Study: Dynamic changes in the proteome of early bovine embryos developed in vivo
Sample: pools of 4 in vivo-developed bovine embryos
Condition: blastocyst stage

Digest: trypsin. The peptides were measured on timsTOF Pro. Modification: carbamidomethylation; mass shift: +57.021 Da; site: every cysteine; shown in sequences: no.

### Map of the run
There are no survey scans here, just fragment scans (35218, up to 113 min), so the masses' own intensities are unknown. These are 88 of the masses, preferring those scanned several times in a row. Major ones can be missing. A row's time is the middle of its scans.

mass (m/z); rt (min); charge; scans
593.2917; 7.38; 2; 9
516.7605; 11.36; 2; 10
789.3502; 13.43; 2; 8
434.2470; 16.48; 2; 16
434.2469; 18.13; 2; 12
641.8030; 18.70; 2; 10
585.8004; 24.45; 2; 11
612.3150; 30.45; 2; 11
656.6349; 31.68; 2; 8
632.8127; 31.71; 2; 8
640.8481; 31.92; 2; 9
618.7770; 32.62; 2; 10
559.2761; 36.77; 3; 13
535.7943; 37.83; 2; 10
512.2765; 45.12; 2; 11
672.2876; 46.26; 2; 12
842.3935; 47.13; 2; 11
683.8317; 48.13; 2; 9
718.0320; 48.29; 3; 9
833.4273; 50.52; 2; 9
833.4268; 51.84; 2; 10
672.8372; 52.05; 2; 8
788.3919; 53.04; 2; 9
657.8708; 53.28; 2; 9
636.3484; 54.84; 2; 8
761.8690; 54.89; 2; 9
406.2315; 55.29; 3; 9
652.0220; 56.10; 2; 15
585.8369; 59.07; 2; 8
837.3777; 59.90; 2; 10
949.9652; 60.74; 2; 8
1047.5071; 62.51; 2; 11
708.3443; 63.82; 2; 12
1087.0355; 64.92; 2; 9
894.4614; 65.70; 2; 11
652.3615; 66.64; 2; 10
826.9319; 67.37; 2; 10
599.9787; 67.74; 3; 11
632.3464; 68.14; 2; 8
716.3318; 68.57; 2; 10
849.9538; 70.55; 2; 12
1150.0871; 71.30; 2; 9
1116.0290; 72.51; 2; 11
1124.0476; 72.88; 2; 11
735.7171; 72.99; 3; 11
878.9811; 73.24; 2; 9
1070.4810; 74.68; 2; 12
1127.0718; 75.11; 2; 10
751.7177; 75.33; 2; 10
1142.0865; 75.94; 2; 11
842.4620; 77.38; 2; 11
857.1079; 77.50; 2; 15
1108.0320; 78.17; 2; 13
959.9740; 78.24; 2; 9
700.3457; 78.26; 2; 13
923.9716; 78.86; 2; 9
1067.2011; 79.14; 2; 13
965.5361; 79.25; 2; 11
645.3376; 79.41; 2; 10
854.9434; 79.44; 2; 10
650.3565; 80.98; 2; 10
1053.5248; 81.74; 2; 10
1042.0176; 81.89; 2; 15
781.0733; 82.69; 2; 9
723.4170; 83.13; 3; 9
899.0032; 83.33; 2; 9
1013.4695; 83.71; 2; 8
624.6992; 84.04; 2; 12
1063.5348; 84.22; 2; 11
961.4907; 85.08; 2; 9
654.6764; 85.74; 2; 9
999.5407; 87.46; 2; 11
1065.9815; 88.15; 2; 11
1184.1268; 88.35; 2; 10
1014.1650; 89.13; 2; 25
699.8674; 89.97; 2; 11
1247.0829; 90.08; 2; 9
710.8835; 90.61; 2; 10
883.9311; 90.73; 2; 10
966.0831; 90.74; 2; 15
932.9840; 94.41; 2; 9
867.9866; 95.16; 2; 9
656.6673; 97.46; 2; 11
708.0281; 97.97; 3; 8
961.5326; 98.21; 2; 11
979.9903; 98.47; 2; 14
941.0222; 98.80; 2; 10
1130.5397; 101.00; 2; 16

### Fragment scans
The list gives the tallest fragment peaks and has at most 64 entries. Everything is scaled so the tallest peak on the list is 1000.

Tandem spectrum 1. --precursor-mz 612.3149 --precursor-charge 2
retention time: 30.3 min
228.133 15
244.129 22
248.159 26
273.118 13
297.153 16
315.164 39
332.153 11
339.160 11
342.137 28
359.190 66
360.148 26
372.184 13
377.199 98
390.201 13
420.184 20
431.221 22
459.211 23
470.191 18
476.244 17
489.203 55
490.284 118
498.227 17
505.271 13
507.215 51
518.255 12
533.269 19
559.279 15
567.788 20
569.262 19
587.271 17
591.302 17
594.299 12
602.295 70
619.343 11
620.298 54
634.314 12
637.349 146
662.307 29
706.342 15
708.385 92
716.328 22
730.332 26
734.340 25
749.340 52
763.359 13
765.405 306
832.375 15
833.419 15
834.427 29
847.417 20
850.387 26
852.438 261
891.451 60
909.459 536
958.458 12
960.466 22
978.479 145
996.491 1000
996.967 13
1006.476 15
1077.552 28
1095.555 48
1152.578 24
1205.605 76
Suggested sequence: AGVSGSGAFIETK - 0.99
What each peak is:
228.133 15 b(3)
244.129 22 GVS internal
248.159 26 y(2)
273.118 13 GSGA internal
297.153 16 b(4)-18
315.164 39 b(4)
332.153 11 ?
339.160 11 ?
342.137 28 ?
359.190 66 y(3)-18
360.148 26 ?
372.184 13 b(5)
377.199 98 y(3)
390.201 13 FIE internal
420.184 20 ?
431.221 22 a(6)
459.211 23 b(6)
470.191 18 ?
476.244 17 ?
489.203 55 ?
490.284 118 y(4)
498.227 17 b(7)-18
505.271 13 ?
507.215 51 ?
518.255 12 ?
533.269 19 ?
559.279 15 a(8)
567.788 20 y(12)-18^2
569.262 19 b(8)-18
587.271 17 b(8)
591.302 17 ?
594.299 12 ?
602.295 70 ?
619.343 11 y(5)-18
620.298 54 ?
634.314 12 ?
637.349 146 y(5)
662.307 29 ?
706.342 15 a(9)
708.385 92 y(6)
716.328 22 b(9)-18
730.332 26 ?
734.340 25 b(9)
749.340 52 ?
763.359 13 ?
765.405 306 y(7)
832.375 15 ?
833.419 15 ?
834.427 29 y(8)-18
847.417 20 b(10)
850.387 26 ?
852.438 261 y(8)
891.451 60 y(9)-18
909.459 536 y(9)
958.458 12 b(11)-18
960.466 22 ?
978.479 145 y(10)-18
996.491 1000 y(10)
996.967 13 ?
1006.476 15 ?
1077.552 28 y(11)-18
1095.555 48 y(11)
1152.578 24 y(12)
1205.605 76 ?

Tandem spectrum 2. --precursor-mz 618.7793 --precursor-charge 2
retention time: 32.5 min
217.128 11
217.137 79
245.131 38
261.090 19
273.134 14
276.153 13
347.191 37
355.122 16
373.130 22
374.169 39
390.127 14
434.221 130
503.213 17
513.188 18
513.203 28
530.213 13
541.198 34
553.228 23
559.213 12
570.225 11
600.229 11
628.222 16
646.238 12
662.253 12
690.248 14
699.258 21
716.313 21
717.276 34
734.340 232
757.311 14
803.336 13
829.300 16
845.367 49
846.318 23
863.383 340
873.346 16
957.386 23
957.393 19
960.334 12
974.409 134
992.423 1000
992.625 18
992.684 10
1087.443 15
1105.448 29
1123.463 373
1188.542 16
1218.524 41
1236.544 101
Suggested sequence: LMEENWSAEK - 0.99
What each peak is:
217.128 11 ?
217.137 79 a(2)
245.131 38 b(2)
261.090 19 ME internal
273.134 14 ?
276.153 13 y(2)
347.191 37 y(3)
355.122 16 EEN-18 internal
373.130 22 EEN internal
374.169 39 b(3)
390.127 14 MEE internal
434.221 130 y(4)
503.213 17 b(4)
513.188 18 ?
513.203 28 ?
530.213 13 ?
541.198 34 ?
553.228 23 y(9)-18^2
559.213 12 EENW internal
570.225 11 ?
600.229 11 b(5)-17
628.222 16 ?
646.238 12 ?
662.253 12 ?
690.248 14 ?
699.258 21 ?
716.313 21 ?
717.276 34 ?
734.340 232 y(6)
757.311 14 ?
803.336 13 b(6)
829.300 16 ?
845.367 49 y(7)-18
846.318 23 ?
863.383 340 y(7)
873.346 16 b(7)-17
957.386 23 ?
957.393 19 ?
960.334 12 ?
974.409 134 y(8)-18
992.423 1000 y(8)
992.625 18 ?
992.684 10 ?
1087.443 15 ?
1105.448 29 y(9)-18
1123.463 373 y(9)
1188.542 16 ?
1218.524 41 ?
1236.544 101 parent

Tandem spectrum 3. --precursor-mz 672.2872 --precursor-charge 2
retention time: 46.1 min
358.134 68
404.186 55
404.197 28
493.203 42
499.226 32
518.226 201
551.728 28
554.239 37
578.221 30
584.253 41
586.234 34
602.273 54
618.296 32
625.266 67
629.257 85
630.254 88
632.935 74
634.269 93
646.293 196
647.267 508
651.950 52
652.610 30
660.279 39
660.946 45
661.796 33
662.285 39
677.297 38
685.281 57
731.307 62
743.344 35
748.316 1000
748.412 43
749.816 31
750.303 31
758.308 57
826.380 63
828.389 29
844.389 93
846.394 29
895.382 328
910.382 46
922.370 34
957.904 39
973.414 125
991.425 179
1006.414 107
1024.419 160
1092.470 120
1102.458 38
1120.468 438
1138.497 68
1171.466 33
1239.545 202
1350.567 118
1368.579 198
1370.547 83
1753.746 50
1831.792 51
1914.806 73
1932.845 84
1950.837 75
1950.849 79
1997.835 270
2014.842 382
Suggested sequence: IPCHCGAVNCR - 0.60
What each peak is:
358.134 68 ?
404.186 55 ?
404.197 28 ?
493.203 42 ?
499.226 32 ?
518.226 201 ?
551.728 28 ?
554.239 37 ?
578.221 30 ?
584.253 41 ?
586.234 34 ?
602.273 54 y(5)-17
618.296 32 ?
625.266 67 ?
629.257 85 ?
630.254 88 ?
632.935 74 ?
634.269 93 ?
646.293 196 ?
647.267 508 ?
651.950 52 ?
652.610 30 ?
660.279 39 ?
660.946 45 ?
661.796 33 ?
662.285 39 ?
677.297 38 ?
685.281 57 ?
731.307 62 ?
743.344 35 ?
748.316 1000 ?
748.412 43 ?
749.816 31 ?
750.303 31 ?
758.308 57 ?
826.380 63 ?
828.389 29 ?
844.389 93 ?
846.394 29 ?
895.382 328 b(8)
910.382 46 ?
922.370 34 ?
957.904 39 ?
973.414 125 y(8)
991.425 179 b(9)-18
1006.414 107 ?
1024.419 160 ?
1092.470 120 ?
1102.458 38 ?
1120.468 438 ?
1138.497 68 ?
1171.466 33 ?
1239.545 202 ?
1350.567 118 ?
1368.579 198 ?
1370.547 83 ?
1753.746 50 ?
1831.792 51 ?
1914.806 73 ?
1932.845 84 ?
1950.837 75 ?
1950.849 79 ?
1997.835 270 ?
2014.842 382 ?

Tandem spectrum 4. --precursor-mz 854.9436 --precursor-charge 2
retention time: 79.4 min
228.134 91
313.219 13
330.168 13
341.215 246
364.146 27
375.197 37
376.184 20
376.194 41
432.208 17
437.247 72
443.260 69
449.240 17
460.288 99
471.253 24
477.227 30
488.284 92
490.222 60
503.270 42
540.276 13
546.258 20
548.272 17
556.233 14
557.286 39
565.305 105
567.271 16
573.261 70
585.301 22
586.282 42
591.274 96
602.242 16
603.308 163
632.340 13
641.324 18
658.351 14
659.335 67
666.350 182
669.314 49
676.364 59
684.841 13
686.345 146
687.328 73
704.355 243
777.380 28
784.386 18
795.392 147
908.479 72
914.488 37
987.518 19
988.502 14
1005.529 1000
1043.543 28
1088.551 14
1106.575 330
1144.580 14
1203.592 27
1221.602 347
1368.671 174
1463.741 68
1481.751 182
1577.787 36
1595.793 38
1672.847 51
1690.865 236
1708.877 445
Suggested sequence: INLFDTPLETQYVR - 0.99
What each peak is:
228.134 91 b(2)
313.219 13 a(3)
330.168 13 ?
341.215 246 b(3)
364.146 27 FDT internal
375.197 37 NLF internal
376.184 20 LFD internal
376.194 41 ?
432.208 17 ?
437.247 72 y(3)
443.260 69 ?
449.240 17 ?
460.288 99 a(4)
471.253 24 b(4)-17
477.227 30 ?
488.284 92 b(4)
490.222 60 NLFD internal
503.270 42 y(8)^2
540.276 13 ?
546.258 20 ?
548.272 17 ?
556.233 14 ?
557.286 39 ?
565.305 105 y(4)
567.271 16 ?
573.261 70 ?
585.301 22 b(5)-18
586.282 42 b(5)-17
591.274 96 ?
602.242 16 ?
603.308 163 b(5)
632.340 13 ?
641.324 18 ?
658.351 14 ?
659.335 67 ?
666.350 182 y(5)
669.314 49 ?
676.364 59 a(6)
684.841 13 y(11)^2
686.345 146 b(6)-18
687.328 73 b(6)-17
704.355 243 b(6)
777.380 28 y(6)-18
784.386 18 b(7)-17
795.392 147 y(6)
908.479 72 y(7)
914.488 37 b(8)
987.518 19 y(8)-18
988.502 14 y(8)-17
1005.529 1000 y(8)
1043.543 28 b(9)
1088.551 14 ?
1106.575 330 y(9)
1144.580 14 b(10)
1203.592 27 y(10)-18
1221.602 347 y(10)
1368.671 174 y(11)
1463.741 68 y(12)-18
1481.751 182 y(12)
1577.787 36 y(13)-18
1595.793 38 y(13)
1672.847 51 ?
1690.865 236 ?
1708.877 445 parent

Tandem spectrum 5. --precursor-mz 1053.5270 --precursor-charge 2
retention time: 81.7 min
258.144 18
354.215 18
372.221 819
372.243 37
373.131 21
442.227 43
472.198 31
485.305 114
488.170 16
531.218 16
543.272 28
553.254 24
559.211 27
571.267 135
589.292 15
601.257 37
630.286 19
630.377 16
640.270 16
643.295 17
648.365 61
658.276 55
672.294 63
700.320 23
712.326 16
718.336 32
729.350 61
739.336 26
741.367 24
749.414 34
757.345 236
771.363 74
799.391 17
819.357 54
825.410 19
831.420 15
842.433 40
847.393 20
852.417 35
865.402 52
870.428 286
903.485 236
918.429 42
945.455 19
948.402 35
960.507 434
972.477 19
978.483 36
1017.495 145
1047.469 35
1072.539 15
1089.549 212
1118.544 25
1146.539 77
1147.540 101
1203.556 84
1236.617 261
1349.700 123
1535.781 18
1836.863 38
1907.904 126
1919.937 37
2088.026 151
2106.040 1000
Suggested sequence: VVAGDEWLFEGPGTYIPQK - 0.99
What each peak is:
258.144 18 y(2)-17
354.215 18 ?
372.221 819 y(3)
372.243 37 ?
373.131 21 AGDE internal
442.227 43 b(5)
472.198 31 ?
485.305 114 y(4)
488.170 16 GDEW internal
531.218 16 ?
543.272 28 a(6)
553.254 24 b(6)-18
559.211 27 ?
571.267 135 b(6)
589.292 15 ?
601.257 37 ?
630.286 19 ?
630.377 16 ?
640.270 16 ?
643.295 17 ?
648.365 61 y(5)
658.276 55 ?
672.294 63 ?
700.320 23 ?
712.326 16 ?
718.336 32 ?
729.350 61 a(7)
739.336 26 b(7)-18
741.367 24 ?
749.414 34 y(6)
757.345 236 b(7)
771.363 74 ?
799.391 17 ?
819.357 54 ?
825.410 19 ?
831.420 15 ?
842.433 40 a(8)
847.393 20 ?
852.417 35 b(8)-18
865.402 52 ?
870.428 286 b(8)
903.485 236 y(8)
918.429 42 ?
945.455 19 y(17)-18^2
948.402 35 ?
960.507 434 y(9)
972.477 19 ?
978.483 36 ?
1017.495 145 b(9)
1047.469 35 ?
1072.539 15 ?
1089.549 212 y(10)
1118.544 25 a(10)
1146.539 77 b(10)
1147.540 101 b(10) isotope
1203.556 84 b(11)
1236.617 261 y(11)
1349.700 123 y(12)
1535.781 18 y(13)
1836.863 38 y(16)
1907.904 126 y(17)
1919.937 37 ?
2088.026 151 ?
2106.040 1000 parent

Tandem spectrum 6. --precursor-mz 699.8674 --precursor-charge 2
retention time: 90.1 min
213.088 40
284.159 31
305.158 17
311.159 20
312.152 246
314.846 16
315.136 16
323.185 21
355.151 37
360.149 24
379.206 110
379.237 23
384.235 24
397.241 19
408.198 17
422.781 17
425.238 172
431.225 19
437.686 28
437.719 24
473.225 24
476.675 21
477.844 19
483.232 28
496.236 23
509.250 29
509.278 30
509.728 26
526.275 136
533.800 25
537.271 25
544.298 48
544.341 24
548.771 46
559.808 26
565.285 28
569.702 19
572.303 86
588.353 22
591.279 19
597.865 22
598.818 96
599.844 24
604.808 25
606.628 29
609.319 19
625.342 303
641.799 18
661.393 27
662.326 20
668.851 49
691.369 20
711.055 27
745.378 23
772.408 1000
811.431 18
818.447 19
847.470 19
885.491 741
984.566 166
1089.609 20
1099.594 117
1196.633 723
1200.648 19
Suggested sequence: TTPDVIFVFGFR - 0.99
What each peak is:
213.088 40 PD internal
284.159 31 ?
305.158 17 y(2)-17
311.159 20 ?
312.152 246 PDV internal
314.846 16 ?
315.136 16 ?
323.185 21 ?
355.151 37 ?
360.149 24 ?
379.206 110 y(3)
379.237 23 ?
384.235 24 ?
397.241 19 ?
408.198 17 ?
422.781 17 ?
425.238 172 PDVI internal
431.225 19 ?
437.686 28 ?
437.719 24 ?
473.225 24 ?
476.675 21 ?
477.844 19 ?
483.232 28 ?
496.236 23 b(5)-18
509.250 29 y(4)-17
509.278 30 ?
509.728 26 ?
526.275 136 y(4)
533.800 25 ?
537.271 25 ?
544.298 48 ?
544.341 24 ?
548.771 46 ?
559.808 26 ?
565.285 28 ?
569.702 19 ?
572.303 86 PDVIF internal
588.353 22 ?
591.279 19 ?
597.865 22 ?
598.818 96 y(10)^2
599.844 24 ?
604.808 25 ?
606.628 29 ?
609.319 19 b(6)-18
625.342 303 y(5)
641.799 18 ?
661.393 27 ?
662.326 20 ?
668.851 49 ?
691.369 20 parent-17^2
711.055 27 ?
745.378 23 ?
772.408 1000 y(6)
811.431 18 ?
818.447 19 ?
847.470 19 ?
885.491 741 y(7)
984.566 166 y(8)
1089.609 20 ?
1099.594 117 y(9)
1196.633 723 y(10)
1200.648 19 ?

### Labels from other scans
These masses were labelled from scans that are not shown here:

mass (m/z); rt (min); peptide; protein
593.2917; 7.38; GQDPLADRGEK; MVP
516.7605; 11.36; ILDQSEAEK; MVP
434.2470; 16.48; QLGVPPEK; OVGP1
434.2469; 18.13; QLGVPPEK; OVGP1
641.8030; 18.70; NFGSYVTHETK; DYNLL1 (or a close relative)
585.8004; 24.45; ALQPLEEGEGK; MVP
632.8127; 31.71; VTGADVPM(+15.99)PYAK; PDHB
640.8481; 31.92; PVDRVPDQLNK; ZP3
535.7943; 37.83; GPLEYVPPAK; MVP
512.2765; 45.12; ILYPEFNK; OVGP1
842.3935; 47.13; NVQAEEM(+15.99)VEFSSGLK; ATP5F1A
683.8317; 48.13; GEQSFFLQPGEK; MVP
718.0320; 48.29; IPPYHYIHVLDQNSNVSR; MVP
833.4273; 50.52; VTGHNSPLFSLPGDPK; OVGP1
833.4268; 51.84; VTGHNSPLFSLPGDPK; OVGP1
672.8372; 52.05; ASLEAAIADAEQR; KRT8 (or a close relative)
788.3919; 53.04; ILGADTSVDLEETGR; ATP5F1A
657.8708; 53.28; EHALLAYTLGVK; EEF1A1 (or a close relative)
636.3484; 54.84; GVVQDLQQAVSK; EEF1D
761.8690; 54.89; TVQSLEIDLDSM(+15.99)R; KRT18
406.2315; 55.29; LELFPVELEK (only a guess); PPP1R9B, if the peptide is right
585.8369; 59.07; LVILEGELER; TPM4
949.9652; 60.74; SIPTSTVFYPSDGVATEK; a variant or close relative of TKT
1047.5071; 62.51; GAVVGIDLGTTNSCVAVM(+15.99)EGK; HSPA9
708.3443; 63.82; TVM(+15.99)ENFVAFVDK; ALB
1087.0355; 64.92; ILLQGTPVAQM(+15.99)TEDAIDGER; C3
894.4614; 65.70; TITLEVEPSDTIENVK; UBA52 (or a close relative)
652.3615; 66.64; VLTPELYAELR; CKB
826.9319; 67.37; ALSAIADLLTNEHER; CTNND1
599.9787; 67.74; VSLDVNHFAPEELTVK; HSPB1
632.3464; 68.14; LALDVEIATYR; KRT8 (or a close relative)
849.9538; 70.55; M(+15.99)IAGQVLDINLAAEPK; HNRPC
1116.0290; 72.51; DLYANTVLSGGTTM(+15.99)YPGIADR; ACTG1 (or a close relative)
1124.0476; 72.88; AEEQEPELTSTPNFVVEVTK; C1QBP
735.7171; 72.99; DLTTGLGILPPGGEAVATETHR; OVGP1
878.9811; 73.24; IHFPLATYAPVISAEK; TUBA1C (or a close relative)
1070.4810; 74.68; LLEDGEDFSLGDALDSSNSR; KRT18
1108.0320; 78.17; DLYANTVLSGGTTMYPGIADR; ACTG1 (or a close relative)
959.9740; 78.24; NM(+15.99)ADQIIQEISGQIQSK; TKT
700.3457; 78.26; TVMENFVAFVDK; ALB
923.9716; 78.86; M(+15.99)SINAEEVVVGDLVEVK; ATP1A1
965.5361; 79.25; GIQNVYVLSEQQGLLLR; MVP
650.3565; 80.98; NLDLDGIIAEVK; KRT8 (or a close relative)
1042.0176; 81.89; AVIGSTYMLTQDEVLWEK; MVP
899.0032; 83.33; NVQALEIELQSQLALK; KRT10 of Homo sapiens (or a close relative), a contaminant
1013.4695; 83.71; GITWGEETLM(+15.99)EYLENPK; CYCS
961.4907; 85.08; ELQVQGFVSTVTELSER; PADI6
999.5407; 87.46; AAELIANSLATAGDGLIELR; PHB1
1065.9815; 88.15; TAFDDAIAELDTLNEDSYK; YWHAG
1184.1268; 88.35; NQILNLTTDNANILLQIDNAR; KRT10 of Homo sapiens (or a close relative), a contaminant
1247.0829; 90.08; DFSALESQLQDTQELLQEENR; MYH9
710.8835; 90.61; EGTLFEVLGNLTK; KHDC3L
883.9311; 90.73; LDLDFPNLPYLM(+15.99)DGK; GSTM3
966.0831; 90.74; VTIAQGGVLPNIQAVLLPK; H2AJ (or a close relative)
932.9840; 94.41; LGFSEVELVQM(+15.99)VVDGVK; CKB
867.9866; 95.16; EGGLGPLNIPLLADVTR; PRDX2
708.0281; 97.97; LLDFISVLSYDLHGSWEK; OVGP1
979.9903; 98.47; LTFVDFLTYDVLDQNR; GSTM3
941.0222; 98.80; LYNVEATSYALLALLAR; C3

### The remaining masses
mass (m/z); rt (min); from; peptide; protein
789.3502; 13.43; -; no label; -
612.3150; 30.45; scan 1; AGVSGSGAFIETK; ZP4
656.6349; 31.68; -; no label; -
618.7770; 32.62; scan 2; LMEENWSAEK; ZP3
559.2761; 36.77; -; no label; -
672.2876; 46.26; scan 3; IPCHCGAVNCR (uncertain); KMT2C, if the peptide is right
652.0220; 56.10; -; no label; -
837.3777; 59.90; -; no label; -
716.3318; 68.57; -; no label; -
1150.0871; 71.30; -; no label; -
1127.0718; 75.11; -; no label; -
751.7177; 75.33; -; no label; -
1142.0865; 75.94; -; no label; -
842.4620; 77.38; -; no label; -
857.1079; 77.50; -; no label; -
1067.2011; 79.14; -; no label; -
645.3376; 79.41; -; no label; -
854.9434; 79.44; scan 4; INLFDTPLETQYVR; MFGE8
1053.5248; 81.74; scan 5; VVAGDEWLFEGPGTYIPQK; MVP
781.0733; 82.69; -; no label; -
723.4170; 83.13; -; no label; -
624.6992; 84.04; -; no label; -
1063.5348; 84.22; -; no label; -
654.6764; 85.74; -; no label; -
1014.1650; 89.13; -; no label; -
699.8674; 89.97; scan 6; TTPDVIFVFGFR; RPS24
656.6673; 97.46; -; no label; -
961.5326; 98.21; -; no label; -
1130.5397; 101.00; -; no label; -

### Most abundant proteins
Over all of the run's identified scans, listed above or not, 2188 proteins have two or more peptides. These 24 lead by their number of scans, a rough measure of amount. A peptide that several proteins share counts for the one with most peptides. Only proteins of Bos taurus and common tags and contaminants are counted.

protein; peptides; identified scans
Major vault protein (MVP, Q3SYU9); 59; 562
Oviduct-specific glycoprotein (OVGP1, Q28042); 32; 309
Myosin-9 (MYH9, F1MQ37); 85; 252
Filamin B (FLNB, E1BKX7); 84; 194
Zona pellucida sperm-binding protein 4 (ZP4, Q9BH11); 17; 181
Clusterin (CLU, P17697); 19; 170
Keratin, type II cytoskeletal 8 (KRT8, P05786); 35; 168
Zona pellucida sperm-binding protein 2 (ZP2, Q9BH10); 17; 167
Albumin (ALB, P02769); 25; 162
Trypsin (P00761, Sus scrofa), a common contaminant; 11; 155
Actin, cytoplasmic 2 (ACTG1, P63258); 20; 139
60 kDa heat shock protein, mitochondrial (HSPD1, P31081); 28; 132
AHNAK nucleoprotein (AHNAK, A0A3Q1NE82); 70; 127
Low-density lipoprotein receptor-related protein 2 (LRP2, F1N6H1); 59; 126
Endoplasmic reticulum chaperone BiP (HSPA5, Q0VCX2); 31; 115
NACHT, LRR and PYD domains-containing protein 5 (NLRP5, Q647I9); 39; 110
Protein-arginine deiminase (PADI6, A0AAA9TGP5); 21; 109
Glutathione S-transferase (GSTM3, Q2KIV8); 15; 106
ATP synthase F(1) complex catalytic subunit beta, mitochondrial (ATP5F1B, P00829); 23; 102
Stress-70 protein, mitochondrial (HSPA9, Q3ZCH0); 25; 100
Creatine kinase B-type (CKB, Q5EA61); 13; 100
Complement C3 (C3, Q2UVX4); 24; 99
Dynamin-like GTPase OPA1, mitochondrial (OPA1, A0A3Q1LJL3); 37; 93
Heat shock protein HSP 90-alpha (HSP90AA1, Q76LV2); 26; 92

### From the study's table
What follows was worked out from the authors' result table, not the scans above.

# Bovine blastocysts versus 8–12 cell embryos developed in vivo: protein changes (rows 1–219 of 439)

Whole cattle embryos flushed from superovulated Holstein donors were compared at the blastocyst stage and at the 8–12 cell stage. The 8–12 cell stage coincides with major embryonic genome activation, while the blastocyst has a fluid-filled cavity and two lineages: trophectoderm and inner cell mass. Earlier embryos are recovered from the oviduct and blastocysts from the uterus.

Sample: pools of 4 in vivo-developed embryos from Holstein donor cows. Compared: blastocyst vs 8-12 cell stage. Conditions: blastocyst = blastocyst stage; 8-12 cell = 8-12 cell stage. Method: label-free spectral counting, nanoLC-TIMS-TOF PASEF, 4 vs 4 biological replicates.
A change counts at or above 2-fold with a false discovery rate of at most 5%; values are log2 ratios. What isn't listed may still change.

Of 2679 proteins tested, 323 were higher and 116 lower in “blastocyst” than in “8-12 cell”.

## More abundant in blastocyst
{"symbol": "AHNAK", "protein_name": "AHNAK nucleoprotein", "log2_ratio": "+6.0", "same_direction_in": "4/4", "q": 0.004}
{"symbol": "LRPPRC", "protein_name": "Leucine rich pentatricopeptide repeat containing", "log2_ratio": "+5.3", "same_direction_in": "4/4", "q": 0.0002}
{"symbol": "KRT8", "protein_name": "Keratin, type II cytoskeletal 8", "log2_ratio": "+5.3", "same_direction_in": "4/4", "q": 0.003}
{"symbol": "EPPK1", "protein_name": "Uncharacterized protein", "log2_ratio": "+5.2", "same_direction_in": "4/4", "q": 0.001}
{"symbol": "FN1", "protein_name": "Fibronectin", "log2_ratio": "+4.8", "same_direction_in": "4/4", "q": 0.005}
{"symbol": "ILF3", "protein_name": "Interleukin enhancer binding factor 3", "log2_ratio": "+4.6", "same_direction_in": "4/4", "q": "8e-05"}
{"symbol": "DHX9", "protein_name": "ATP-dependent RNA helicase A", "log2_ratio": "+4.5", "same_direction_in": "4/4", "q": 0.0002}
{"symbol": "FLNC", "protein_name": "Filamin C", "log2_ratio": "+4.4", "same_direction_in": "4/4", "q": 0.001}
{"symbol": "LAP3", "protein_name": "Cytosol aminopeptidase", "log2_ratio": "+4.4", "same_direction_in": "4/4", "q": 0.0005}
{"symbol": "LASP1", "protein_name": "LIM and SH3 domain protein 1", "log2_ratio": "+4.3", "same_direction_in": "4/4", "q": 0.002}
{"symbol": "CKB", "protein_name": "Creatine kinase B-type", "log2_ratio": "+4.3", "same_direction_in": "4/4", "q": 0.005}
{"symbol": "MATR3", "protein_name": "Uncharacterized protein", "log2_ratio": "+4.3", "same_direction_in": "4/4", "q": 0.0005}
{"symbol": "KRT18", "protein_name": "Keratin 18", "log2_ratio": "+4.2", "same_direction_in": "4/4", "q": 0.0002}
{"symbol": "TAGLN2", "protein_name": "Transgelin-2", "log2_ratio": "+4.1", "same_direction_in": "4/4", "q": 0.005}
{"symbol": "LOC615989", "protein_name": "Protein FAM151A", "log2_ratio": "+4.1", "same_direction_in": "4/4", "q": 0.004}
{"symbol": "RPS3A", "protein_name": "Small ribosomal subunit protein eS1", "log2_ratio": "+4.1", "same_direction_in": "4/4", "q": 0.004}
{"symbol": "TKT", "protein_name": "Transketolase", "log2_ratio": "+4.0", "same_direction_in": "4/4", "q": 0.002}
{"symbol": "GM2A", "protein_name": "GM2 ganglioside activator", "log2_ratio": "+3.9", "same_direction_in": "4/4", "q": 0.002}
{"symbol": "CAPG", "protein_name": "Macrophage-capping protein", "log2_ratio": "+3.9", "same_direction_in": "4/4", "q": 0.004}
{"symbol": "HNRNPAB", "protein_name": "Heterogeneous nuclear ribonucleoprotein A/B", "log2_ratio": "+3.8", "same_direction_in": "4/4", "q": 0.0008}
{"symbol": "HNRNPM", "protein_name": "Heterogeneous nuclear ribonucleoprotein M", "log2_ratio": "+3.8", "same_direction_in": "4/4", "q": 0.0006}
{"symbol": "ANPEP", "protein_name": "Aminopeptidase N", "log2_ratio": "+3.8", "same_direction_in": "4/4", "q": 0.002}
{"symbol": "SNRNP200", "protein_name": "Small nuclear ribonucleoprotein U5 subunit 200", "log2_ratio": "+3.8", "same_direction_in": "4/4", "q": 0.002}
{"symbol": "NUDC", "protein_name": "Nuclear migration protein nudC", "log2_ratio": "+3.8", "same_direction_in": "4/4", "q": 0.005}
{"symbol": "SUPT5H", "protein_name": "Transcription elongation factor SPT5", "log2_ratio": "+3.8", "same_direction_in": "4/4", "q": 0.0008}
{"symbol": "SFPQ", "protein_name": "Splicing factor proline and glutamine rich", "log2_ratio": "+3.8", "same_direction_in": "4/4", "q": 0.0009}
{"symbol": "RPS21", "protein_name": "Small ribosomal subunit protein eS21", "log2_ratio": "+3.8", "same_direction_in": "4/4", "q": 0.001}
{"symbol": "TOP2A", "protein_name": "DNA topoisomerase 2", "log2_ratio": "+3.8", "same_direction_in": "4/4", "q": 0.002}
{"symbol": "FLNB", "protein_name": "Filamin B", "log2_ratio": "+3.7", "same_direction_in": "4/4", "q": "4e-05"}
{"symbol": "PLIN3", "protein_name": "Perilipin", "log2_ratio": "+3.7", "same_direction_in": "4/4", "q": 0.008}
{"symbol": "OAT", "protein_name": "Ornithine aminotransferase, mitochondrial", "log2_ratio": "+3.7", "same_direction_in": "4/4", "q": 0.001}
{"symbol": "PDLIM1", "protein_name": "PDZ and LIM domain protein 1", "log2_ratio": "+3.7", "same_direction_in": "4/4", "q": 0.002}
{"symbol": "SRSF1", "protein_name": "Serine/arginine-rich splicing factor 1", "log2_ratio": "+3.6", "same_direction_in": "4/4", "q": 0.004}
{"symbol": "SSB", "protein_name": "Lupus La protein homolog", "log2_ratio": "+3.6", "same_direction_in": "4/4", "q": 0.005}
{"symbol": "LGALS7", "protein_name": "Galectin", "log2_ratio": "+3.6", "same_direction_in": "4/4", "q": 0.001}
{"symbol": "RRBP1", "protein_name": "Ribosome binding protein 1", "log2_ratio": "+3.6", "same_direction_in": "4/4", "q": "9e-05"}
{"symbol": "G3BP1", "protein_name": "Ras GTPase-activating protein-binding protein 1", "log2_ratio": "+3.6", "same_direction_in": "4/4", "q": 0.003}
{"symbol": "SERPINA5", "protein_name": "Plasma serine protease inhibitor", "log2_ratio": "+3.6", "same_direction_in": "4/4", "q": 0.004}
{"symbol": "SAE1", "protein_name": "SUMO-activating enzyme subunit 1", "log2_ratio": "+3.6", "same_direction_in": "4/4", "q": 0.002}
{"symbol": "MSH2", "protein_name": "DNA mismatch repair protein Msh2", "log2_ratio": "+3.6", "same_direction_in": "4/4", "q": 0.001}
{"symbol": "CFDP2", "protein_name": "Craniofacial development protein 2", "log2_ratio": "+3.6", "same_direction_in": "4/4", "q": 0.001}
{"symbol": "GALM", "protein_name": "Galactose mutarotase", "log2_ratio": "+3.6", "same_direction_in": "4/4", "q": 0.002}
{"symbol": "FASN", "protein_name": "3-hydroxyacyl-[acyl-carrier-protein] dehydratase", "log2_ratio": "+3.5", "same_direction_in": "4/4", "q": 0.009}
{"symbol": "SLC34A2", "protein_name": "Sodium-dependent phosphate transport protein 2B", "log2_ratio": "+3.5", "same_direction_in": "4/4", "q": 0.003}
{"symbol": "EIF3L", "protein_name": "Eukaryotic translation initiation factor 3 subunit L", "log2_ratio": "+3.5", "same_direction_in": "4/4", "q": 0.002}
{"symbol": "SF3B1", "protein_name": "Splicing factor 3b subunit 1", "log2_ratio": "+3.4", "same_direction_in": "4/4", "q": 0.002}
{"symbol": "SNX1/SNX2", "protein_name": "Sorting nexin-1", "log2_ratio": "+3.4", "same_direction_in": "4/4", "q": 0.002}
{"symbol": "U2AF2", "protein_name": "U2 snRNP auxiliary factor large subunit", "log2_ratio": "+3.4", "same_direction_in": "4/4", "q": 0.002}
{"symbol": "RBM39", "protein_name": "RNA binding motif protein 39", "log2_ratio": "+3.4", "same_direction_in": "4/4", "q": 0.005}
{"symbol": "PRPF8", "protein_name": "PRPF8 protein", "log2_ratio": "+3.4", "same_direction_in": "4/4", "q": 0.003}
{"symbol": "AMT", "protein_name": "Aminomethyltransferase, mitochondrial", "log2_ratio": "+3.4", "same_direction_in": "4/4", "q": 0.003}
{"symbol": "EIF5", "protein_name": "Eukaryotic translation initiation factor 5", "log2_ratio": "+3.4", "same_direction_in": "4/4", "q": 0.003}
{"symbol": "EIF4A3", "protein_name": "Eukaryotic initiation factor 4A-III", "log2_ratio": "+3.4", "same_direction_in": "4/4", "q": 0.002}
{"symbol": "GPLD1", "protein_name": "Phosphatidylinositol-glycan-specific phospholipase D", "log2_ratio": "+3.3", "same_direction_in": "4/4", "q": 0.005}
{"symbol": "EIF3D", "protein_name": "Eukaryotic translation initiation factor 3 subunit D", "log2_ratio": "+3.3", "same_direction_in": "4/4", "q": 0.003}
{"symbol": "PSME3", "protein_name": "Proteasome activator subunit 3", "log2_ratio": "+3.3", "same_direction_in": "4/4", "q": 0.003}
{"symbol": "SARS1", "protein_name": "Serine--tRNA ligase, cytoplasmic", "log2_ratio": "+3.3", "same_direction_in": "4/4", "q": 0.005}
{"symbol": "PTBP1", "protein_name": "Polypyrimidine tract-binding protein 1", "log2_ratio": "+3.2", "same_direction_in": "4/4", "q": 0.0008}
{"symbol": "SCPEP1", "protein_name": "Carboxypeptidase", "log2_ratio": "+3.2", "same_direction_in": "4/4", "q": 0.006}
{"symbol": "PDXK", "protein_name": "Pyridoxal kinase", "log2_ratio": "+3.2", "same_direction_in": "4/4", "q": 0.01}
{"symbol": "LMNB1", "protein_name": "Lamin B1", "log2_ratio": "+3.2", "same_direction_in": "4/4", "q": 0.001}
{"symbol": "HEBP1", "protein_name": "Heme-binding protein 1", "log2_ratio": "+3.2", "same_direction_in": "4/4", "q": 0.004}
{"symbol": "OPTN", "protein_name": "Optineurin", "log2_ratio": "+3.2", "same_direction_in": "4/4", "q": 0.004}
{"symbol": "RPS2", "protein_name": "Small ribosomal subunit protein uS5", "log2_ratio": "+3.1", "same_direction_in": "4/4", "q": 0.004}
{"symbol": "PABPC1", "protein_name": "Polyadenylate-binding protein 1", "log2_ratio": "+3.1", "same_direction_in": "4/4", "q": 0.001}
{"symbol": "SF3A1", "protein_name": "Splicing factor 3A subunit 1", "log2_ratio": "+3.1", "same_direction_in": "4/4", "q": 0.005}
{"symbol": "MCM2", "protein_name": "DNA replication licensing factor MCM2", "log2_ratio": "+3.1", "same_direction_in": "4/4", "q": 0.003}
{"symbol": "NUMA1", "protein_name": "Nuclear mitotic apparatus protein 1", "log2_ratio": "+3.1", "same_direction_in": "4/4", "q": 0.01}
{"symbol": "MYH9", "protein_name": "Myosin heavy chain 9", "log2_ratio": "+3.1", "same_direction_in": "4/4", "q": 0.0006}

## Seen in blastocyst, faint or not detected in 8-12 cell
{"gene_name": "LRP2", "protein_name": "LDL receptor related protein 2", "replicates_detected": "4/4"}
{"gene_name": "AKAP12", "protein_name": "A-kinase anchoring protein 12", "replicates_detected": "4/4"}
{"gene_name": "ENPEP", "protein_name": "Glutamyl aminopeptidase", "replicates_detected": "4/4"}
{"gene_name": "PC", "protein_name": "Pyruvate carboxylase, mitochondrial", "replicates_detected": "4/4"}
{"gene_name": "LOC528262", "protein_name": "Alkaline phosphatase", "replicates_detected": "4/4"}
{"gene_name": "LOC516378", "protein_name": "Alkaline phosphatase", "replicates_detected": "4/4"}
{"gene_name": "SND1", "protein_name": "Staphylococcal nuclease domain-containing protein 1", "replicates_detected": "4/4"}
{"gene_name": "HK2", "protein_name": "Hexokinase", "replicates_detected": "4/4"}
{"gene_name": "IGF2BP1", "protein_name": "IGF-II mRNA-binding protein 1", "replicates_detected": "4/4"}
{"gene_name": "MYBBP1A", "protein_name": "MYB binding protein 1a", "replicates_detected": "4/4"}
{"gene_name": "MTHFD1L", "protein_name": "Monofunctional C1-tetrahydrofolate synthase, mitochondrial", "replicates_detected": "4/4"}
{"gene_name": "DDX21", "protein_name": "RNA helicase", "replicates_detected": "4/4"}
{"gene_name": "DDX5", "protein_name": "DEAD box protein 5", "replicates_detected": "4/4"}
{"gene_name": "MOV10", "protein_name": "Putative helicase MOV-10", "replicates_detected": "4/4"}
{"gene_name": "HNRNPR", "protein_name": "Heterogeneous nuclear ribonucleoprotein R", "replicates_detected": "4/4"}
{"gene_name": "AARS1", "protein_name": "Alanine--tRNA ligase", "replicates_detected": "4/4"}
{"gene_name": "TPM4", "protein_name": "Tropomyosin 4", "replicates_detected": "3/4"}
{"gene_name": "EFTUD2", "protein_name": "116 kDa U5 small nuclear ribonucleoprotein component", "replicates_detected": "4/4"}
{"gene_name": "CLIP1", "protein_name": "CAP-Gly domain containing linker protein 1", "replicates_detected": "4/4"}
{"gene_name": "UBA2", "protein_name": "SUMO-activating enzyme subunit 2", "replicates_detected": "4/4"}
{"gene_name": "NOP56", "protein_name": "Nucleolar protein 56", "replicates_detected": "4/4"}
{"gene_name": "MSH6", "protein_name": "DNA mismatch repair protein", "replicates_detected": "4/4"}
{"gene_name": "CAPRIN1", "protein_name": "Caprin-1", "replicates_detected": "4/4"}
{"gene_name": "RANBP2", "protein_name": "E3 SUMO-protein ligase RanBP2", "replicates_detected": "4/4"}
{"gene_name": "GPD1L", "protein_name": "Glycerol-3-phosphate dehydrogenase", "replicates_detected": "4/4"}
{"gene_name": "HNRNPUL2", "protein_name": "Uncharacterized protein", "replicates_detected": "4/4"}
{"gene_name": "XPNPEP2", "protein_name": "X-prolyl aminopeptidase 2", "replicates_detected": "4/4"}
{"gene_name": "ANP32B", "protein_name": "Acidic leucine-rich nuclear phosphoprotein 32 family member B", "replicates_detected": "4/4"}
{"gene_name": "HMGB1", "protein_name": "High mobility group protein B1", "replicates_detected": "4/4"}
{"gene_name": "CPNE3", "protein_name": "CPNE3 protein", "replicates_detected": "4/4"}
{"gene_name": "SUPT16H", "protein_name": "FACT complex subunit", "replicates_detected": "4/4"}
{"gene_name": "FUBP1", "protein_name": "Far upstream element binding protein 1", "replicates_detected": "4/4"}
{"gene_name": "ASL", "protein_name": "Argininosuccinate lyase", "replicates_detected": "4/4"}
{"gene_name": "USP48", "protein_name": "Ubiquitinyl hydrolase 1", "replicates_detected": "4/4"}
{"gene_name": "NOP2", "protein_name": "NOP2 nucleolar protein", "replicates_detected": "4/4"}
{"gene_name": "RCC1", "protein_name": "Regulator of chromosome condensation 1", "replicates_detected": "4/4"}
{"gene_name": "NOP58", "protein_name": "NOP58 ribonucleoprotein", "replicates_detected": "4/4"}
{"gene_name": "GPCPD1", "protein_name": "Glycerophosphocholine phosphodiesterase 1", "replicates_detected": "4/4"}
{"gene_name": "RPS5", "protein_name": "Small ribosomal subunit protein uS7", "replicates_detected": "4/4"}
{"gene_name": "DHX15", "protein_name": "RNA helicase", "replicates_detected": "4/4"}
{"gene_name": "TJP2", "protein_name": "Tight junction protein 2", "replicates_detected": "4/4"}
{"gene_name": "MATN4", "protein_name": "Matrilin 4", "replicates_detected": "4/4"}
{"gene_name": "RSL1D1", "protein_name": "Ribosomal L1 domain-containing protein 1", "replicates_detected": "4/4"}
{"gene_name": "RIF1", "protein_name": "Replication timing regulatory factor 1", "replicates_detected": "4/4"}
{"gene_name": "CCAR2", "protein_name": "Cell cycle and apoptosis regulator 2", "replicates_detected": "4/4"}
{"gene_name": "DSG2", "protein_name": "Desmoglein 2", "replicates_detected": "4/4"}
{"gene_name": "BAIAP2", "protein_name": "BAR/IMD domain-containing adapter protein 2", "replicates_detected": "4/4"}
{"gene_name": "ATP6V1H", "protein_name": "V-type proton ATPase subunit H", "replicates_detected": "4/4"}
{"gene_name": "SUN2", "protein_name": "Sad1 and UNC84 domain containing 2", "replicates_detected": "4/4"}
{"gene_name": "CALD1", "protein_name": "Non-muscle caldesmon", "replicates_detected": "4/4"}
{"gene_name": "FSCN1", "protein_name": "Fascin", "replicates_detected": "4/4"}
{"gene_name": "NMT1", "protein_name": "Glycylpeptide N-tetradecanoyltransferase 1", "replicates_detected": "4/4"}
{"gene_name": "PKP2", "protein_name": "Plakophilin 2", "replicates_detected": "4/4"}
{"gene_name": "SLC1A1", "protein_name": "Excitatory amino acid transporter 3", "replicates_detected": "4/4"}
{"gene_name": "GPRC5C", "protein_name": "G-protein coupled receptor family C group 5 member C", "replicates_detected": "4/4"}
{"gene_name": "VNN2", "protein_name": "Vanin 2", "replicates_detected": "4/4"}
{"gene_name": "MYO1D", "protein_name": "Unconventional myosin-Id", "replicates_detected": "4/4"}
{"gene_name": "CBX3", "protein_name": "CBX3 protein", "replicates_detected": "4/4"}
{"gene_name": "APEX1", "protein_name": "DNA repair nuclease/redox regulator APEX1", "replicates_detected": "4/4"}
{"gene_name": "THRAP3", "protein_name": "Thyroid hormone receptor associated protein 3", "replicates_detected": "4/4"}
{"gene_name": "CPSF6", "protein_name": "Cleavage and polyadenylation specificity factor subunit 6", "replicates_detected": "4/4"}
{"gene_name": "PUF60", "protein_name": "Poly(U)-binding-splicing factor PUF60", "replicates_detected": "4/4"}
{"gene_name": "GNMT", "protein_name": "Glycine N-methyltransferase", "replicates_detected": "4/4"}
{"gene_name": "F1N533", "protein_name": "RNA helicase", "replicates_detected": "4/4"}
{"gene_name": "SRRT", "protein_name": "Serrate RNA effector molecule homolog", "replicates_detected": "4/4"}
{"gene_name": "CSRP2", "protein_name": "Cysteine and glycine-rich protein 2", "replicates_detected": "4/4"}
{"gene_name": "GLDC", "protein_name": "Glycine cleavage system P protein", "replicates_detected": "4/4"}
{"gene_name": "DDX27", "protein_name": "Probable ATP-dependent RNA helicase DDX27", "replicates_detected": "4/4"}

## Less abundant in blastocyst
{"gene_name": "UGGT2", "protein": "UDP-glucose glycoprotein glucosyltransferase 2", "log2_ratio": -5.0, "same_direction_in": "4/4", "q": "5e-05"}
{"gene_name": "PALM3", "protein": "Paralemmin 3", "log2_ratio": -4.4, "same_direction_in": "4/4", "q": 0.0003}
{"gene_name": "TACC3", "protein": "TACC3 protein", "log2_ratio": -3.8, "same_direction_in": "4/4", "q": 0.004}
{"gene_name": "RAB6B", "protein": "Ras-related protein Rab-6B", "log2_ratio": -3.7, "same_direction_in": "4/4", "q": 0.003}
{"gene_name": "GPC1", "protein": "Glypican-1", "log2_ratio": -3.5, "same_direction_in": "4/4", "q": 0.0002}
{"gene_name": "ATP6V0A1", "protein": "V-type proton ATPase 116 kDa subunit a 1", "log2_ratio": -3.3, "same_direction_in": "4/4", "q": 0.004}
{"gene_name": "CLGN", "protein": "Calmegin", "log2_ratio": -3.3, "same_direction_in": "4/4", "q": 0.003}
{"gene_name": "UTS2B", "protein": "Urotensin 2B", "log2_ratio": -3.2, "same_direction_in": "4/4", "q": 0.002}
{"gene_name": "SLC30A9", "protein": "Solute carrier family 30 member 9", "log2_ratio": -3.2, "same_direction_in": "4/4", "q": 0.004}
{"gene_name": "ATP2C1", "protein": "Calcium-transporting ATPase type 2C member 1", "log2_ratio": -3.1, "same_direction_in": "4/4", "q": 0.004}
{"gene_name": "TMEM43", "protein": "Transmembrane protein 43", "log2_ratio": -3.1, "same_direction_in": "4/4", "q": 0.0005}
{"gene_name": "VAMP7", "protein": "Vesicle-associated membrane protein 7", "log2_ratio": -3.0, "same_direction_in": "4/4", "q": 0.006}
{"gene_name": "HMOX2", "protein": "Heme oxygenase (biliverdin-producing)", "log2_ratio": -3.0, "same_direction_in": "4/4", "q": 0.002}
{"gene_name": "TAX1BP1", "protein": "Tax1-binding protein 1 homolog", "log2_ratio": -2.9, "same_direction_in": "4/4", "q": 0.004}
{"gene_name": "ACSL5", "protein": "Acyl-CoA synthetase long-chain family member 5", "log2_ratio": -2.8, "same_direction_in": "4/4", "q": 0.001}
{"gene_name": "AGRN", "protein": "Agrin", "log2_ratio": -2.8, "same_direction_in": "4/4", "q": 0.006}
{"gene_name": "SPTBN1", "protein": "Spectrin beta chain", "log2_ratio": -2.8, "same_direction_in": "4/4", "q": 0.02}
{"gene_name": "ITPR1", "protein": "Inositol 1,4,5-trisphosphate receptor type 1", "log2_ratio": -2.7, "same_direction_in": "4/4", "q": 0.007}
{"gene_name": "COCH", "protein": "Cochlin", "log2_ratio": -2.7, "same_direction_in": "4/4", "q": 0.02}
{"gene_name": "MYO5B", "protein": "Myosin VB", "log2_ratio": -2.7, "same_direction_in": "4/4", "q": 0.001}
{"gene_name": "TMEM106A", "protein": "Transmembrane protein 106A", "log2_ratio": -2.6, "same_direction_in": "4/4", "q": 0.01}
{"gene_name": "FMNL2", "protein": "Formin-like protein 2", "log2_ratio": -2.6, "same_direction_in": "4/4", "q": 0.01}
{"gene_name": "E1B9B3", "protein": "Bcl-2-like protein 10", "log2_ratio": -2.5, "same_direction_in": "4/4", "q": 0.02}
{"gene_name": "SLC25A31", "protein": "ADP/ATP translocase 4", "log2_ratio": -2.5, "same_direction_in": "4/4", "q": 0.02}
{"gene_name": "NDC1", "protein": "Nucleoporin NDC1", "log2_ratio": -2.5, "same_direction_in": "4/4", "q": 0.003}
{"gene_name": "TMED3", "protein": "Transmembrane p24 trafficking protein 3", "log2_ratio": -2.5, "same_direction_in": "4/4", "q": 0.01}
{"gene_name": "TXNDC5", "protein": "Uncharacterized protein", "log2_ratio": -2.4, "same_direction_in": "4/4", "q": 0.01}
{"gene_name": "AAAS", "protein": "Aladin WD repeat nucleoporin", "log2_ratio": -2.3, "same_direction_in": "4/4", "q": 0.04}
{"gene_name": "MGC152281", "protein": "Uncharacterized protein", "log2_ratio": -2.3, "same_direction_in": "4/4", "q": 0.02}
{"gene_name": "OSBPL1A", "protein": "Oxysterol-binding protein", "log2_ratio": -2.3, "same_direction_in": "4/4", "q": 0.02}
{"gene_name": "APMAP", "protein": "Adipocyte plasma membrane-associated protein", "log2_ratio": -2.3, "same_direction_in": "4/4", "q": 0.002}
{"gene_name": "PIWIL3", "protein": "PIWIL3", "log2_ratio": -2.2, "same_direction_in": "4/4", "q": 0.005}
{"gene_name": "YBX2", "protein": "Y-box binding protein 2", "log2_ratio": -2.2, "same_direction_in": "4/4", "q": 0.009}
{"gene_name": "RAB21", "protein": "Ras-related protein Rab-21", "log2_ratio": -2.2, "same_direction_in": "4/4", "q": 0.03}
{"gene_name": "ESYT1", "protein": "Extended synaptotagmin 1", "log2_ratio": -2.1, "same_direction_in": "4/4", "q": 0.002}
{"gene_name": "DNAJC3", "protein": "DnaJ homolog subfamily C member 3", "log2_ratio": -2.1, "same_direction_in": "4/4", "q": 0.009}
{"gene_name": "ADAMTS5", "protein": "A disintegrin and metalloproteinase with thrombospondin motifs 5", "log2_ratio": -2.1, "same_direction_in": "4/4", "q": 0.03}
{"gene_name": "ERLIN2", "protein": "Erlin-2", "log2_ratio": -2.1, "same_direction_in": "4/4", "q": 0.005}
{"gene_name": "FAM3C", "protein": "Protein FAM3C", "log2_ratio": -2.1, "same_direction_in": "4/4", "q": 0.04}
{"gene_name": "PDIA4", "protein": "Protein disulfide-isomerase A4", "log2_ratio": -2.1, "same_direction_in": "4/4", "q": 0.0008}
{"gene_name": "GAS6", "protein": "Growth arrest specific 6", "log2_ratio": -2.1, "same_direction_in": "4/4", "q": 0.005}
{"gene_name": "POR", "protein": "NADPH--cytochrome P450 reductase", "log2_ratio": -2.1, "same_direction_in": "4/4", "q": 0.02}
{"gene_name": "SACM1L", "protein": "Phosphatidylinositol-3-phosphatase SAC1", "log2_ratio": -2.0, "same_direction_in": "4/4", "q": 0.007}
{"gene_name": "RAB1A", "protein": "RAB1A, member RAS oncogene family", "log2_ratio": -2.0, "same_direction_in": "4/4", "q": 0.007}
{"gene_name": "ARL8B", "protein": "ADP-ribosylation factor-like protein 8B", "log2_ratio": -2.0, "same_direction_in": "4/4", "q": 0.04}
{"gene_name": "ACCSL", "protein": "Aminotran_1_2 domain-containing protein", "log2_ratio": -2.0, "same_direction_in": "4/4", "q": 0.0006}
{"gene_name": "PDIA5", "protein": "Protein disulfide-isomerase A5", "log2_ratio": -2.0, "same_direction_in": "4/4", "q": 0.007}
{"gene_name": "ITGB4", "protein": "Integrin beta", "log2_ratio": -1.9, "same_direction_in": "4/4", "q": 0.02}
{"gene_name": "ALDH3A2", "protein": "Aldehyde dehydrogenase 3 family member A2", "log2_ratio": -1.9, "same_direction_in": "4/4", "q": 0.04}
{"gene_name": "PPIB", "protein": "Peptidyl-prolyl cis-trans isomerase B", "log2_ratio": -1.9, "same_direction_in": "4/4", "q": 0.008}
{"gene_name": "CYB5A", "protein": "Cytochrome b5", "log2_ratio": -1.9, "same_direction_in": "4/4", "q": 0.006}
{"gene_name": "CYB5R3", "protein": "NADH-cytochrome b5 reductase 3", "log2_ratio": -1.8, "same_direction_in": "4/4", "q": 0.009}
{"gene_name": "CCDC134", "protein": "Coiled-coil domain containing 134", "log2_ratio": -1.8, "same_direction_in": "4/4", "q": 0.04}
{"gene_name": "LOC515570", "protein": "SpaA domain-containing protein", "log2_ratio": -1.8, "same_direction_in": "4/4", "q": 0.003}
{"gene_name": "BTD", "protein": "Biotinidase", "log2_ratio": -1.8, "same_direction_in": "4/4", "q": 0.02}
{"gene_name": "NUCB1", "protein": "Nucleobindin-1", "log2_ratio": -1.8, "same_direction_in": "4/4", "q": 0.04}
{"gene_name": "HSD17B12", "protein": "LOC789567 protein", "log2_ratio": -1.8, "same_direction_in": "4/4", "q": 0.04}
{"gene_name": "LMAN2", "protein": "LMAN2 protein", "log2_ratio": -1.8, "same_direction_in": "4/4", "q": 0.009}
{"gene_name": "TMX2", "protein": "Thioredoxin-related transmembrane protein 2", "log2_ratio": -1.8, "same_direction_in": "4/4", "q": 0.006}
{"gene_name": "SQOR", "protein": "Pyr_redox_2 domain-containing protein", "log2_ratio": -1.8, "same_direction_in": "4/4", "q": 0.005}
{"gene_name": "DNAJA4", "protein": "DnaJ heat shock protein family (Hsp40) member A4", "log2_ratio": -1.6, "same_direction_in": "4/4", "q": 0.05}
{"gene_name": "RAB9A", "protein": "RAB9A, member RAS oncogene family", "log2_ratio": -1.6, "same_direction_in": "4/4", "q": 0.01}
{"gene_name": "HYOU1", "protein": "Hypoxia up-regulated 1", "log2_ratio": -1.6, "same_direction_in": "4/4", "q": 0.003}
{"gene_name": "LAMTOR5", "protein": "Ragulator complex protein LAMTOR5", "log2_ratio": -1.6, "same_direction_in": "4/4", "q": 0.01}
{"gene_name": "TMX1", "protein": "Thioredoxin-related transmembrane protein 1", "log2_ratio": -1.6, "same_direction_in": "4/4", "q": 0.03}
{"gene_name": "RAB2A", "protein": "RAB2A, member RAS oncogene family", "log2_ratio": -1.6, "same_direction_in": "4/4", "q": 0.003}
{"gene_name": "FLOT2", "protein": "Flotillin-2", "log2_ratio": -1.5, "same_direction_in": "4/4", "q": 0.04}
{"gene_name": "CKAP5", "protein": "Cytoskeleton associated protein 5", "log2_ratio": -1.5, "same_direction_in": "4/4", "q": 0.01}

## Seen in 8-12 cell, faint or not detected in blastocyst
{"symbol": "KPNA7", "protein": "Importin subunit alpha-8", "replicates_detected": "4/4"}
{"symbol": "CCNI2", "protein": "Cyclin I family member 2", "replicates_detected": "4/4"}
{"symbol": "MICAL2", "protein": "[F-actin]-monooxygenase MICAL2", "replicates_detected": "4/4"}
{"symbol": "GHDC", "protein": "GH3 domain containing", "replicates_detected": "4/4"}
{"symbol": "TIMP3", "protein": "Metalloproteinase inhibitor 3", "replicates_detected": "4/4"}
{"symbol": "RAB3D", "protein": "Ras-related protein Rab-3", "replicates_detected": "4/4"}
{"symbol": "SOD3", "protein": "Superoxide dismutase", "replicates_detected": "4/4"}
{"symbol": "TMEM205", "protein": "Transmembrane protein 205", "replicates_detected": "4/4"}
{"symbol": "AKAP1", "protein": "A-kinase anchoring protein 1", "replicates_detected": "4/4"}
{"symbol": "LNPK", "protein": "Endoplasmic reticulum junction formation protein lunapark", "replicates_detected": "4/4"}
{"symbol": "RAB27A", "protein": "Small monomeric GTPase", "replicates_detected": "4/4"}
{"symbol": "ATP11C", "protein": "Phospholipid-transporting ATPase", "replicates_detected": "4/4"}
{"symbol": "FER", "protein": "Tyrosine-protein kinase", "replicates_detected": "4/4"}
{"symbol": "LOC508073", "protein": "MAGE domain-containing protein", "replicates_detected": "4/4"}

Blastocysts gain epithelial and adhesion proteins such as keratins 8 and 18, fibronectin, filamins, LASP1 and AHNAK, along with many splicing factors, helicases and ribosomal proteins. Proteins that decline include ER and Golgi residents such as UGGT2, calmegin and PDIA4. Plasma-type proteins like plasminogen, fibrinogen and complement factor D, detected only in the 8–12 cell embryos, most likely reflect oviductal fluid retained on the zona; blastocyst sires and donors also partly differed from those of earlier stages.